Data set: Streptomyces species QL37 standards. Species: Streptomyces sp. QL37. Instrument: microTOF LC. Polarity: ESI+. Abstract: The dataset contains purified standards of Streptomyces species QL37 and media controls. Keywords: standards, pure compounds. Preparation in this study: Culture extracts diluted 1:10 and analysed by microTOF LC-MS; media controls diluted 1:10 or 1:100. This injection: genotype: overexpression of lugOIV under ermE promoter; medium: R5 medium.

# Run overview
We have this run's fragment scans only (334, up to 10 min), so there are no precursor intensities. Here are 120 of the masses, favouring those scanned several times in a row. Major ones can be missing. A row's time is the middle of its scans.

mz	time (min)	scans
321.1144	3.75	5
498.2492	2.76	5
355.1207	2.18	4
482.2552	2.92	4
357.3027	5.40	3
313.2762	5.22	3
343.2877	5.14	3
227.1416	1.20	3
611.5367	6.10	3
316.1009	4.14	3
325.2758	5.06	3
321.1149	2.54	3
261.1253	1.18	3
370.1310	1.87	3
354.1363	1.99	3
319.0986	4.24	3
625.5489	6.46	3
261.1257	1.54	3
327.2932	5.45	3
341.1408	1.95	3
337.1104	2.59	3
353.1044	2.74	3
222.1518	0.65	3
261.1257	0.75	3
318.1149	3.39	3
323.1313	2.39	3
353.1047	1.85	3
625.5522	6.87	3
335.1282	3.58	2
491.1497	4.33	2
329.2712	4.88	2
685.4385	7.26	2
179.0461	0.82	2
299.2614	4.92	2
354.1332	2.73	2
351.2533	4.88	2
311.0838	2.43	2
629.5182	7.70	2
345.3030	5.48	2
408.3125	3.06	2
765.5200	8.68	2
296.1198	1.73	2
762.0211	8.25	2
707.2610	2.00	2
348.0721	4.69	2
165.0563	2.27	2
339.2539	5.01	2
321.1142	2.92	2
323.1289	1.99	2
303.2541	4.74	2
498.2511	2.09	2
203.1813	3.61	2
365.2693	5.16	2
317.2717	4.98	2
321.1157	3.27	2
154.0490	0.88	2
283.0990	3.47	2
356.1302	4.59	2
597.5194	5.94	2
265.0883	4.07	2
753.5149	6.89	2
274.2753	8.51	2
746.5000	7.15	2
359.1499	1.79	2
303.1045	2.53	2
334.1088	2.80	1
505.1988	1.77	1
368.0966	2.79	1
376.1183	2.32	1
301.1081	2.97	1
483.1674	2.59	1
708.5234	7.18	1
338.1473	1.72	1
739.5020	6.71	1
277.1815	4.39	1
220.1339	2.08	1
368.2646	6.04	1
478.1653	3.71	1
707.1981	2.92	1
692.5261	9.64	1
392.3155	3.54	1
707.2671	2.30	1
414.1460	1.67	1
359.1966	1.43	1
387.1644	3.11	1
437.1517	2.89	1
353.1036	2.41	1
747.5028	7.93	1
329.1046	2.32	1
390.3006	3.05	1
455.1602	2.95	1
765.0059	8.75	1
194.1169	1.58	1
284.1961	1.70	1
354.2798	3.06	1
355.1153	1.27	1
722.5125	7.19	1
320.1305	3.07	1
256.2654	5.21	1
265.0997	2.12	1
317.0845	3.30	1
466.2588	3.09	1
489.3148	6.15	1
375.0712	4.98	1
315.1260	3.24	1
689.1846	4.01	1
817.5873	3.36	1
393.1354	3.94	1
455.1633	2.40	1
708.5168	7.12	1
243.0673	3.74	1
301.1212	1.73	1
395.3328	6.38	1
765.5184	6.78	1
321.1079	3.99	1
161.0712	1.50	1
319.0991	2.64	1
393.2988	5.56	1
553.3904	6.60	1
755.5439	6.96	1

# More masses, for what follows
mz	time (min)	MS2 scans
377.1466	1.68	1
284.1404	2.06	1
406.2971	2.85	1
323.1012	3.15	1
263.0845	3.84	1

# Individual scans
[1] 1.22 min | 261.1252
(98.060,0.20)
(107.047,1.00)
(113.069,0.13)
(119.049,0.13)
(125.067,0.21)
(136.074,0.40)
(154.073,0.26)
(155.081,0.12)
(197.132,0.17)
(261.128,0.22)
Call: Tentative: cyclo(tyrosyl-prolyl) (C14H16N2O3, [M+H]+), O=C1NC(Cc2ccc(O)cc2)C(=O)N2CCCC12, or a close isomer. Belongs to Carboxylic acids and derivatives.
Peak assignments: 98.060 C5H8NO+; 107.047 C2H7N2O3+; 119.049 C8H7O+; 136.074 C8H10NO+; 155.081 C7H11N2O2+

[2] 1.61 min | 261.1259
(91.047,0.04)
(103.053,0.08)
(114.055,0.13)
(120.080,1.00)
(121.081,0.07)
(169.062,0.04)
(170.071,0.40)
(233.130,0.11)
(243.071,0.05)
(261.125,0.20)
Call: [M+H]+ of C14H16N2O3. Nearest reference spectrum cyclo(Phe-4-Hyp), O=C1NC(Cc2ccccc2)C(=O)N2CC(O)CC12; the fit is partial, so an isomer is as likely. Belongs to Organic acids and derivatives > Carboxylic acids and derivatives.
Peak assignments: 103.053 C8H7+; 114.055 C5H8NO2+; 120.080 C8H10N+; 233.130 C13H17N2O2+ (CO lost); 261.125 C14H17N2O3+ precursor

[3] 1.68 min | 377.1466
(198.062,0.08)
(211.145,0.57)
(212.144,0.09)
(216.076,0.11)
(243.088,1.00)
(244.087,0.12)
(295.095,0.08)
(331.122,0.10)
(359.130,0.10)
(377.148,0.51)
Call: [M+H]+ of C17H20N4O6, probably Riboflavin, Cc1cc2nc3c(=O)[nH]c(=O)nc-3n(CC(O)C(O)C(O)CO)c2cc1C. (p = 0.71). Class: Pteridines and derivatives.
Structure candidates for C17H20N4O6 [M+H]+, most likely first: Riboflavin, Cc1cc2nc3c(=O)[nH]c(=O)nc-3n(CC(O)C(O)C(O)CO)c2cc1C, p=0.71; Cc1cc2nc(-c3nnco3)c(=O)n(CC(O)C(O)C(O)CO)c2cc1C, p=0.08; Cc1cc2nc3[nH]c(=O)n(CC(O)C(O)C(O)CO)c(=O)c3nc2cc1C, p=0.06; Cc1cc(CC(O)C(O)C(O)CO)c2nc3[nH]c(=O)[nH]c(=O)c3nc2c1C, p=0.04; Cc1cc2nc3c(=O)[nH]c(=O)[nH]c3nc2cc1CCC(O)C(O)C(O)CO, p=0.04; none of these, p=0.07
Peak assignments: 212.144 C15H18N+; 216.076 C11H10N3O2+; 244.087 C16H10N3+; 377.148 C17H21N4O6+ precursor

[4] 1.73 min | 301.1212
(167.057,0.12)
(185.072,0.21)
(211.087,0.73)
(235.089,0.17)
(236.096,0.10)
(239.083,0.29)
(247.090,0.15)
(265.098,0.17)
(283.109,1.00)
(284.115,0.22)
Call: Tentatively 3,4,5-trihydroxy-1-(9H-pyrido[3,4-b]indol-1-yl)pentan-1-one, O=C(CC(O)C(O)CO)c1nccc2c1[nH]c1ccccc12 (C16H16N2O4, [M+H]+). (p = 0.52).
Structure candidates for C16H16N2O4 [M+H]+, most likely first: 3,4,5-trihydroxy-1-(9H-pyrido[3,4-b]indol-1-yl)pentan-1-one, O=C(CC(O)C(O)CO)c1nccc2c1[nH]c1ccccc12, p=0.52; 3,4,5-trihydroxy-2-(9H-pyrido[3,4-b]indol-1-yl)pentanal, O=CC(c1nccc2c1[nH]c1ccccc12)C(O)C(O)CO, p=0.04; none of these, p=0.44
Peak assignments: 185.072 C11H9N2O+; 211.087 C13H11N2O+ (C3H6O3 lost); 235.089 C15H11N2O+; 239.083 C14H11N2O2+ (C2H6O2 lost); 265.098 C16H13N2O2+ (2 H2O lost); 283.109 C16H15N2O3+ (H2O lost)

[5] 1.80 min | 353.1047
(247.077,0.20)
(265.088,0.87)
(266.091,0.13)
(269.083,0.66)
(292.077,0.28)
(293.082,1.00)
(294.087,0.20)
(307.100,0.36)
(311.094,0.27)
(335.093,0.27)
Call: Tentatively COc1cccc2c1C(=O)c1c(O)cc3c(c1C2=O)C(=O)CC(C)(O)C3 or a related isomer (C20H16O6, [M+H]+). (p = 0.56).
Structure candidates for C20H16O6 [M+H]+, most likely first: COc1cccc2c1C(=O)c1c(O)cc3c(c1C2=O)C(=O)CC(C)(O)C3, p=0.10; none of these, p=0.90
Peak assignments: 247.077 C17H11O2+; 265.088 C17H13O3+ (C3H4O3 lost); 269.083 C16H13O4+ (C4H4O2 lost); 293.082 C18H13O4+ (C2H4O2 lost); 311.094 C18H15O5+ (C2H2O lost); 335.093 C20H15O5+ (H2O lost)

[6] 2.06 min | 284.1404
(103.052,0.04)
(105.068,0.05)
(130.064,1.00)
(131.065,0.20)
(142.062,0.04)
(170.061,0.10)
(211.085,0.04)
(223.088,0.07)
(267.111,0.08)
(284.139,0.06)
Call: C16H17N3O2, [M+H]+: cyclo(L-Trp-L-Pro) or an isomer (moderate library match). O=C1NC(Cc2c[nH]c3ccccc23)C(=O)N2CCCC12. Class: Organic acids and derivatives / Carboxylic acids and derivatives.
Peak assignments: 103.052 C3H7N2O2+; 130.064 C9H8N+; 142.062 C5H8N3O2+; 170.061 C11H8NO+; 284.139 C16H18N3O2+ precursor

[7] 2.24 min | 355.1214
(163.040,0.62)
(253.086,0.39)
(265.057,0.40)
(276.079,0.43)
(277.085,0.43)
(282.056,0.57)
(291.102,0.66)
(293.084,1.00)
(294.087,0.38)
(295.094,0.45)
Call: Likely formula C20H18O6 ([M+H]+, ion C20H19O6+). (p = 0.80).
Peak assignments: 163.040 C9H7O3+; 253.086 C16H13O3+; 277.085 C18H13O3+ (C2H6O3 lost); 291.102 C19H15O3+ (CH2O2 + H2O lost); 293.084 C18H13O4+ (C2H6O2 lost); 295.094 C18H15O4+ (C2H4O2 lost)

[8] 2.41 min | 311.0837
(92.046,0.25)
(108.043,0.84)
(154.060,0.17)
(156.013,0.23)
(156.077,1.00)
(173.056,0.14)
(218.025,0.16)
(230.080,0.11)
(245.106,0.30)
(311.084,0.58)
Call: Formula C12H14N4O4S, ion [M+H]+. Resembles Sulfadimethoxine (c1(OC)nc(NS(=O)(=O)c2ccc(N)cc2)cc(OC)n1) but not peak for peak; possibly an isomer. The spectrum does not separate it from Sulfadoxine (COc1ncnc(NS(=O)(=O)c2ccc(N)cc2)c1OC). Class: Benzenoids / Benzene and substituted derivatives.
Peak assignments: 154.060 C6H8N3O2+; 156.013 C6H6NO2S+; 156.077 C6H10N3O2+; 173.056 C6H9N2O4+; 245.106 C12H13N4O2+ (H2O2S lost); 311.084 C12H15N4O4S+ precursor

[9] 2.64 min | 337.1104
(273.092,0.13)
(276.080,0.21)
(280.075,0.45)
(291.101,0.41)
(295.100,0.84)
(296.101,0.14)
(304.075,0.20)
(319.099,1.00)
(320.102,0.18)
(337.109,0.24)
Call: Tentative: 3-hydroxy-8-methoxy-3-methyl-2,4-dihydrobenzo[a]anthracene-1,7,12-trione (C20H16O5, [M+H]+), C1c2ccc3c(c2C(=O)CC1(C)O)C(=O)c1cccc(OC)c1C3=O, or a close isomer. Compound class: Phenylpropanoids and polyketides / Angucyclines.
Peak assignments: 273.092 C19H13O2+ (CH2O2 + H2O lost); 291.101 C19H15O3+ (CH2O2 lost); 295.100 C18H15O4+ (C2H2O lost); 319.099 C20H15O4+ (H2O lost); 337.109 C20H17O5+ precursor

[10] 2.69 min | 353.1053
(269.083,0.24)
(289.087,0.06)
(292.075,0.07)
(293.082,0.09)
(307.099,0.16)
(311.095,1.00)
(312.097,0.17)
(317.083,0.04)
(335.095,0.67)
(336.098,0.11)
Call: 3,6-dihydroxy-8-methoxy-3-methyl-2,4-dihydrobenzo[a]anthracene-1,7,12-trione, C20H16O6, [M+H]+, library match (level 2). SMILES COc1cccc2c1C(=O)c1c(O)cc3c(c1C2=O)C(=O)CC(C)(O)C3. Class: Angucyclines.
Peak assignments: 269.083 C16H13O4+ (C4H4O2 lost); 289.087 C19H13O3+ (CH2O2 + H2O lost); 293.082 C18H13O4+ (C2H4O2 lost); 307.099 C19H15O4+ (CH2O2 lost); 311.095 C18H15O5+ (C2H2O lost); 317.083 C20H13O4+ (2 H2O lost); 335.095 C20H15O5+ (H2O lost)

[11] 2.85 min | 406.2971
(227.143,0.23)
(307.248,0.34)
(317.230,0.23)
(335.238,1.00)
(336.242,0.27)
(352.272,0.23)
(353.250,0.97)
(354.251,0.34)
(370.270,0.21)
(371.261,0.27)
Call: Tentatively CC(CCC(N)=O)C1CCC2C3C(O)CC4CC(O)CCC4(C)C3CC(=O)C12C (C24H39NO4, [M+H]+). (p = 0.50). Class: Steroids and steroid derivatives.
Structure candidates for C24H39NO4 [M+H]+, most likely first: CC(CCC(N)=O)C1CCC2C3C(O)CC4CC(O)CCC4(C)C3CC(=O)C12C, p=0.50; none of these, p=0.50
Peak assignments: 335.238 C24H31O+; 353.250 C24H33O2+ (2 H2O + NH3 lost); 370.270 C24H36NO2+ (2 H2O lost); 371.261 C24H35O3+ (H2O + NH3 lost)

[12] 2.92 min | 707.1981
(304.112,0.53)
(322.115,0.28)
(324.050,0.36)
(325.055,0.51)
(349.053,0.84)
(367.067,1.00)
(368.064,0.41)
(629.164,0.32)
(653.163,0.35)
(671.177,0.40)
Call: Tentatively Thioangucycline C, COc1cccc2c1C(=O)c1c(Sc3cc4c(c5c3C(O)c3c(OC)cccc3C5O)C(=O)CC(C)(O)C4)cc3c(c1C2=O)C(=O)CC(C)(O)C3 (C40H34O10S, [M+H]+). (p = 0.56).
Structure candidates for C40H34O10S [M+H]+, most likely first: Thioangucycline C, COc1cccc2c1C(=O)c1c(Sc3cc4c(c5c3C(O)c3c(OC)cccc3C5O)C(=O)CC(C)(O)C4)cc3c(c1C2=O)C(=O)CC(C)(O)C3, p=0.56; none of these, p=0.44
Peak assignments: 629.164 C38H29O7S+ (C2H6O3 lost); 653.163 C40H29O7S+ (3 H2O lost); 671.177 C40H31O8S+ (2 H2O lost)

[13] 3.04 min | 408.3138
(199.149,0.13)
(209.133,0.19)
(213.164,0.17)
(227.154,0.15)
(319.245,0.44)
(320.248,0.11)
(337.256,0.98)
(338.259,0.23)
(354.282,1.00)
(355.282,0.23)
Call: Tentatively CC(CCC(N)=O)C1CCC2C3C(O)CC4CC(O)CCC4(C)C3CC(O)C12C or a related isomer (C24H41NO4, [M+H]+). (p = 0.52). Class: Steroids and steroid derivatives.
Structure candidates for C24H41NO4 [M+H]+, most likely first: CC(CCC(N)=O)C1CCC2C3C(O)CC4CC(O)CCC4(C)C3CC(O)C12C, p=0.41; CC(CCC(=O)O)C1CCC2C3C(O)CC4CC(N)CCC4(C)C3CC(O)C12C, p=0.07; none of these, p=0.52
Peak assignments: 199.149 C15H19+; 209.133 C16H17+; 213.164 C16H21+; 319.245 C24H31+; 337.256 C24H33O+; 354.282 C24H36NO+ (3 H2O lost)

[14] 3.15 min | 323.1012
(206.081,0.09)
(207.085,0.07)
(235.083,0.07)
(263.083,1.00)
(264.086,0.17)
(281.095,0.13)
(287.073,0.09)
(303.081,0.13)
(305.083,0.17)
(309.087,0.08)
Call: Tentatively COC(=O)c1cc2c([nH]c3ccccc32)c(-c2ccc(CO)o2)n1 (C18H14N2O4, [M+H]+). This scan alone may not settle the call. (p = 0.52).
Structure candidates for C18H14N2O4 [M+H]+, most likely first: COC(=O)c1cc2c([nH]c3ccccc32)c(-c2ccc(CO)o2)n1, p=0.52; none of these, p=0.48
Peak assignments: 263.083 C16H11N2O2+ (C2H4O2 lost); 281.095 C16H13N2O3+ (C2H2O lost); 309.087 C17H13N2O4+ (CH2 lost)

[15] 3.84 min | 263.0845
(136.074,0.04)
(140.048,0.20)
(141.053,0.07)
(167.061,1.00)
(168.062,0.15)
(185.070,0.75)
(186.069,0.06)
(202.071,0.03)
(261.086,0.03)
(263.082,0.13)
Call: Tentatively furan-2-yl(9H-pyrido[3,4-b]indol-1-yl)methanone, O=C(c1ccco1)c1nccc2c1[nH]c1ccccc12 (C16H10N2O2, [M+H]+). (p = 0.64).
Structure candidates for C16H10N2O2 [M+H]+, most likely first: furan-2-yl(9H-pyrido[3,4-b]indol-1-yl)methanone, O=C(c1ccco1)c1nccc2c1[nH]c1ccccc12, p=0.64; furan-2-yl(pyrrolo[1,2-a]quinoxalin-4-yl)methanone, O=C(c1ccco1)c1nc2ccccc2n2cccc12, p=0.03; none of these, p=0.33
Peak assignments: 140.048 C10H6N+; 167.061 C11H7N2+ (C5H4O2 lost); 263.082 C16H11N2O2+ precursor

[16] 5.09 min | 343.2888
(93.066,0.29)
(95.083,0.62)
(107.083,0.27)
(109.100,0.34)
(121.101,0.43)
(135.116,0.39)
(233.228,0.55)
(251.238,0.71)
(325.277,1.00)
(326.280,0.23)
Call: Lipid MG 17:1 (C20H38O4, [M+H]+); chains and positions are not fixed. (p = 0.93).
Peak assignments: 109.100 C8H13+; 121.101 C9H13+; 135.116 C10H15+; 233.228 C17H29+; 251.238 C17H31O+ (C3H8O3 lost); 325.277 C20H37O3+ (H2O lost)

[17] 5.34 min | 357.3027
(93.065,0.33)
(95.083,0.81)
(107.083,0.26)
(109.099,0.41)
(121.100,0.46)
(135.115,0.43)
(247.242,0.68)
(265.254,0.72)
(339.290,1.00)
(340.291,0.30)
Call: Likely formula C21H40O4 ([M+H]+, ion C21H41O4+). (p = 0.95). Class: Glycerolipids.
Peak assignments: 109.099 C8H13+; 121.100 C9H13+; 247.242 C18H31+; 265.254 C18H33O+ (C3H8O3 lost); 339.290 C21H39O3+ (H2O lost)

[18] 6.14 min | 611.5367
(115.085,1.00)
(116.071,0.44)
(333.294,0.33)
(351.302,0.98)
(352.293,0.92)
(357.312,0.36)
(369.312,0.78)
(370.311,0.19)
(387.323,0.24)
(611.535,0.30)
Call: Likely formula C36H70N2O5 ([M+H]+, ion C36H71N2O5+). (p = 0.94). Class: Carboxylic acids and derivatives.
Structure candidates for C36H70N2O5 [M+H]+, most likely first: CCCCCCCCCCCCCC(CC(=O)NC(CCCN)C(=O)O)OC(=O)CCCCCCCCCCCC(C)C (in silico), p=0.08; CCCCCCCCCCCCCCC(=O)OC(CCCCCCCCCCCCC)CC(=O)NC(CCCN)C(=O)O (in silico), p=0.03; CC(C)CCCCCCCCCCCC(=O)OC(CCCCCCCCCCC(C)C)CC(=O)NC(CCCN)C(=O)O (in silico), p=0.03; none of these, p=0.86
Peak assignments: 115.085 C5H11N2O+; 116.071 C5H10NO2+; 333.294 C21H37N2O+; 351.302 C21H39N2O2+; 357.312 C20H41N2O3+; 369.312 C21H41N2O3+; 387.323 C21H43N2O4+; 611.535 C36H71N2O5+ precursor

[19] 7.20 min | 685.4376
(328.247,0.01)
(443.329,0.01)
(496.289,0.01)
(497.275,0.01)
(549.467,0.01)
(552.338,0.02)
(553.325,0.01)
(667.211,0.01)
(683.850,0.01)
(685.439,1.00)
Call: [M+Na]+ of C42H63O4P, probably Tris(2,4-di-tert-butylphenyl)phosphate, CC(C)(C)c1ccc(OP(=O)(Oc2ccc(C(C)(C)C)cc2C(C)(C)C)Oc2ccc(C(C)(C)C)cc2C(C)(C)C)c(C(C)(C)C)c1. Another ion of the same compound would help confirm this. (p = 0.71).
Peak assignments: 497.275 C28H43NaO4P+; 685.439 C42H63NaO4P+ precursor

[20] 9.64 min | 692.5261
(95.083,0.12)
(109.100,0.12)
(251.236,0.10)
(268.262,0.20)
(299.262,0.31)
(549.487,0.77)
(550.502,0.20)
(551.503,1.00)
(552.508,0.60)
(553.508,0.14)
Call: PE 32:0, C37H74NO8P, [M+H]+; phosphatidylethanolamine by its class-specific fragments.
Peak assignments: 109.100 C8H13+; 251.236 C17H31O+; 268.262 C17H34NO+; 549.487 C35H65O4+; 550.502 C31H69NO4P+; 551.503 C35H67O4+

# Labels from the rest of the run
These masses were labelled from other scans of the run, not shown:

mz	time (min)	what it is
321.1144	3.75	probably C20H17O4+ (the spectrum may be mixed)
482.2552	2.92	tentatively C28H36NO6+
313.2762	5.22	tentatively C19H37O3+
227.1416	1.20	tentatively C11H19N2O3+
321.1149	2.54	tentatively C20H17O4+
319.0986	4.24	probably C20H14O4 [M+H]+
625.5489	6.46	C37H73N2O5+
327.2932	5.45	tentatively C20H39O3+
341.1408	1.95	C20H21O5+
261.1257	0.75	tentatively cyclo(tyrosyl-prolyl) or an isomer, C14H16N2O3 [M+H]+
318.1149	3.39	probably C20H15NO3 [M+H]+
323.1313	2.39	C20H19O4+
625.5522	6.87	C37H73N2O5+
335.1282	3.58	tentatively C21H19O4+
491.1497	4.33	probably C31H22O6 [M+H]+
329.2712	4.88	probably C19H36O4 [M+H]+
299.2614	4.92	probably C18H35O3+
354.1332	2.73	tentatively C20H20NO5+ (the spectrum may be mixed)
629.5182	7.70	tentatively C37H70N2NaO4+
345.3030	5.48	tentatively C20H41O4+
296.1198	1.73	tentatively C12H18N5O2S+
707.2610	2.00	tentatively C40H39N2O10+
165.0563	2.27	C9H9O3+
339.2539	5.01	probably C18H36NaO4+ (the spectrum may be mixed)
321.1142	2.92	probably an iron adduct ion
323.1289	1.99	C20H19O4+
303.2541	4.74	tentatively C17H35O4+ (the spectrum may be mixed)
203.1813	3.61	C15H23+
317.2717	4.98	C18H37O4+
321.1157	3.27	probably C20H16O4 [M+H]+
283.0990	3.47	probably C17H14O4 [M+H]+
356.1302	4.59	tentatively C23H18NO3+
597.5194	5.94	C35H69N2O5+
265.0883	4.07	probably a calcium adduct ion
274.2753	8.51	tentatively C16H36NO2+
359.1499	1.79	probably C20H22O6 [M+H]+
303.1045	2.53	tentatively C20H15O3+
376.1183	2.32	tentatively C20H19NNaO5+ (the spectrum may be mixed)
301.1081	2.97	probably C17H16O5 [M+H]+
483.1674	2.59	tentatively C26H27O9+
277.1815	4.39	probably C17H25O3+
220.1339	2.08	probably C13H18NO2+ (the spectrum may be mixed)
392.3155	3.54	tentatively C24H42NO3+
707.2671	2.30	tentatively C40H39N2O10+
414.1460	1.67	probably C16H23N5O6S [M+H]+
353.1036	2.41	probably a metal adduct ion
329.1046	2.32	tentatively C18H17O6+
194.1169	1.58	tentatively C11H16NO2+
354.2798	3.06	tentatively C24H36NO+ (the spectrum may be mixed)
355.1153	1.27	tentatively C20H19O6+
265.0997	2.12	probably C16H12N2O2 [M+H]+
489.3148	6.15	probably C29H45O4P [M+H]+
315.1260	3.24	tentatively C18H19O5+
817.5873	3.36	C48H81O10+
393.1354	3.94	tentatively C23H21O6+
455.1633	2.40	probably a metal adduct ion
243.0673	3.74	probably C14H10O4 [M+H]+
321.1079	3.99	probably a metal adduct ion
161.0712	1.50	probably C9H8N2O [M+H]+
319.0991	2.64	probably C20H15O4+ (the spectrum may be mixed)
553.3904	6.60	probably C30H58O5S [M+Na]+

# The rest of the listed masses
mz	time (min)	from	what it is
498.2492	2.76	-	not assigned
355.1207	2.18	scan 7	probably C20H18O6 [M+H]+
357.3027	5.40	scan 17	probably C21H40O4 [M+H]+
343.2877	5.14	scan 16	MG 17:1, C20H38O4 [M+H]+
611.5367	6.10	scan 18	probably C36H70N2O5 [M+H]+
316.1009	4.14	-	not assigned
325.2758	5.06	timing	probably [M+H-H2O]+ of the molecule that gives 343.2877 (MG 17:1)
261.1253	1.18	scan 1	tentatively cyclo(tyrosyl-prolyl) or an isomer, C14H16N2O3 [M+H]+
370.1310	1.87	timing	probably [M+NH4]+ of the molecule that gives 353.1047 (C20H16O6)
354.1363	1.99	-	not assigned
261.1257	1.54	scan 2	tentatively cyclo(Phe-4-Hyp) or an isomer, C14H16N2O3 [M+H]+
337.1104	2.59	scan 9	tentatively 3-hydroxy-8-methoxy-3-methyl-2,4-dihydrobenzo[a]anthracene-1,7,12-trione or an isomer, C20H16O5 [M+H]+
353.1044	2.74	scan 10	putatively 3,6-dihydroxy-8-methoxy-3-methyl-2,4-dihydrobenzo[a]anthracene-1,7,12-trione, C20H16O6 [M+H]+
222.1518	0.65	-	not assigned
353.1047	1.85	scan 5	tentatively COc1cccc2c1C(=O)c1c(O)cc3c(c1C2=O)C(=O)CC(C)(O)C3 or an isomer, C20H16O6 [M+H]+
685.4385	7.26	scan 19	likely Tris(2,4-di-tert-butylphenyl)phosphate, C42H63O4P [M+Na]+, usually a lab contaminant
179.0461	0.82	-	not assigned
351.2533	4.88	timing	probably [M+Na]+ of the molecule that gives 329.2712 (C19H36O4)
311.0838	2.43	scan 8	tentatively Sulfadimethoxine or an isomer, C12H14N4O4S [M+H]+, often an added standard
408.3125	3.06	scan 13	tentatively CC(CCC(N)=O)C1CCC2C3C(O)CC4CC(O)CCC4(C)C3CC(O)C12C or an isomer, C24H41NO4 [M+H]+
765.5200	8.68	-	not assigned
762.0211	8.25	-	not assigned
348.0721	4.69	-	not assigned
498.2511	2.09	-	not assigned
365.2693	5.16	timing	probably [M+Na]+ of the molecule that gives 343.2877 (MG 17:1)
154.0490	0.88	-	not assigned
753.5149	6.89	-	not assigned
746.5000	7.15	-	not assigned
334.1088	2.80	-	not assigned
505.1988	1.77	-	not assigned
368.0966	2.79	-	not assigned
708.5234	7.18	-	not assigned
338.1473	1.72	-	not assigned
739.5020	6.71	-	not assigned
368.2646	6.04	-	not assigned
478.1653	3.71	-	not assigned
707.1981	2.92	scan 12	tentatively Thioangucycline C, C40H34O10S [M+H]+
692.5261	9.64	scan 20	PE 32:0, C37H74NO8P [M+H]+
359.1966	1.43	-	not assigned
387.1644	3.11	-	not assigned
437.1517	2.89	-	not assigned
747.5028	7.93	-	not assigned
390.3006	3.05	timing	probably [M+H-H2O]+ of the molecule that gives 408.3125 (C24H41NO4)
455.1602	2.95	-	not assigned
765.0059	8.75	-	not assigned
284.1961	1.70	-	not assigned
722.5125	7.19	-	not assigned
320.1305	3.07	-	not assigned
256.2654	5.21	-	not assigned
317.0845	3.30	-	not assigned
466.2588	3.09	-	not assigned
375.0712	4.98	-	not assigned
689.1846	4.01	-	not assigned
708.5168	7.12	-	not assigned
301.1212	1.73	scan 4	tentatively 3,4,5-trihydroxy-1-(9H-pyrido[3,4-b]indol-1-yl)pentan-1-one, C16H16N2O4 [M+H]+
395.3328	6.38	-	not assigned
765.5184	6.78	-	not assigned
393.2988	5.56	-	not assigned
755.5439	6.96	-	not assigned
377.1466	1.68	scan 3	likely Riboflavin, C17H20N4O6 [M+H]+
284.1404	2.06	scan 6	tentatively cyclo(L-Trp-L-Pro) or an isomer, C16H17N3O2 [M+H]+
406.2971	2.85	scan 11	tentatively CC(CCC(N)=O)C1CCC2C3C(O)CC4CC(O)CCC4(C)C3CC(=O)C12C, C24H39NO4 [M+H]+
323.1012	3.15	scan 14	tentatively COC(=O)c1cc2c([nH]c3ccccc32)c(-c2ccc(CO)o2)n1, C18H14N2O4 [M+H]+
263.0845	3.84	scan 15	tentatively furan-2-yl(9H-pyrido[3,4-b]indol-1-yl)methanone, C16H10N2O2 [M+H]+

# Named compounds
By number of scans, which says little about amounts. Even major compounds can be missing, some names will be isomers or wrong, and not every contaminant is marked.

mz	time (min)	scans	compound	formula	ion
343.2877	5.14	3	MG 17:1	C20H38O4	[M+H]+
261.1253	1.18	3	tentatively cyclo(tyrosyl-prolyl) or an isomer	C14H16N2O3	[M+H]+
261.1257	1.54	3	tentatively cyclo(Phe-4-Hyp) or an isomer	C14H16N2O3	[M+H]+
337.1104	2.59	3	tentatively 3-hydroxy-8-methoxy-3-methyl-2,4-dihydrobenzo[a]anthracene-1,7,12-trione or an isomer	C20H16O5	[M+H]+
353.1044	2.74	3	putatively 3,6-dihydroxy-8-methoxy-3-methyl-2,4-dihydrobenzo[a]anthracene-1,7,12-trione	C20H16O6	[M+H]+
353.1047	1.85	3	tentatively COc1cccc2c1C(=O)c1c(O)cc3c(c1C2=O)C(=O)CC(C)(O)C3 or an isomer	C20H16O6	[M+H]+
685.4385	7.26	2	likely Tris(2,4-di-tert-butylphenyl)phosphate, usually a lab contaminant	C42H63O4P	[M+Na]+
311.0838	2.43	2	tentatively Sulfadimethoxine or an isomer, often an added standard	C12H14N4O4S	[M+H]+
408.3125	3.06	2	tentatively CC(CCC(N)=O)C1CCC2C3C(O)CC4CC(O)CCC4(C)C3CC(O)C12C or an isomer	C24H41NO4	[M+H]+
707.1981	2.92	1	tentatively Thioangucycline C	C40H34O10S	[M+H]+
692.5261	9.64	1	PE 32:0	C37H74NO8P	[M+H]+
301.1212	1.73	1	tentatively 3,4,5-trihydroxy-1-(9H-pyrido[3,4-b]indol-1-yl)pentan-1-one	C16H16N2O4	[M+H]+
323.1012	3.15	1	tentatively COC(=O)c1cc2c([nH]c3ccccc32)c(-c2ccc(CO)o2)n1	C18H14N2O4	[M+H]+
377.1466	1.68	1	likely Riboflavin	C17H20N4O6	[M+H]+
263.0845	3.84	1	tentatively furan-2-yl(9H-pyrido[3,4-b]indol-1-yl)methanone	C16H10N2O2	[M+H]+
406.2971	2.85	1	tentatively CC(CCC(N)=O)C1CCC2C3C(O)CC4CC(O)CCC4(C)C3CC(=O)C12C	C24H39NO4	[M+H]+
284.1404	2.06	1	tentatively cyclo(L-Trp-L-Pro) or an isomer	C16H17N3O2	[M+H]+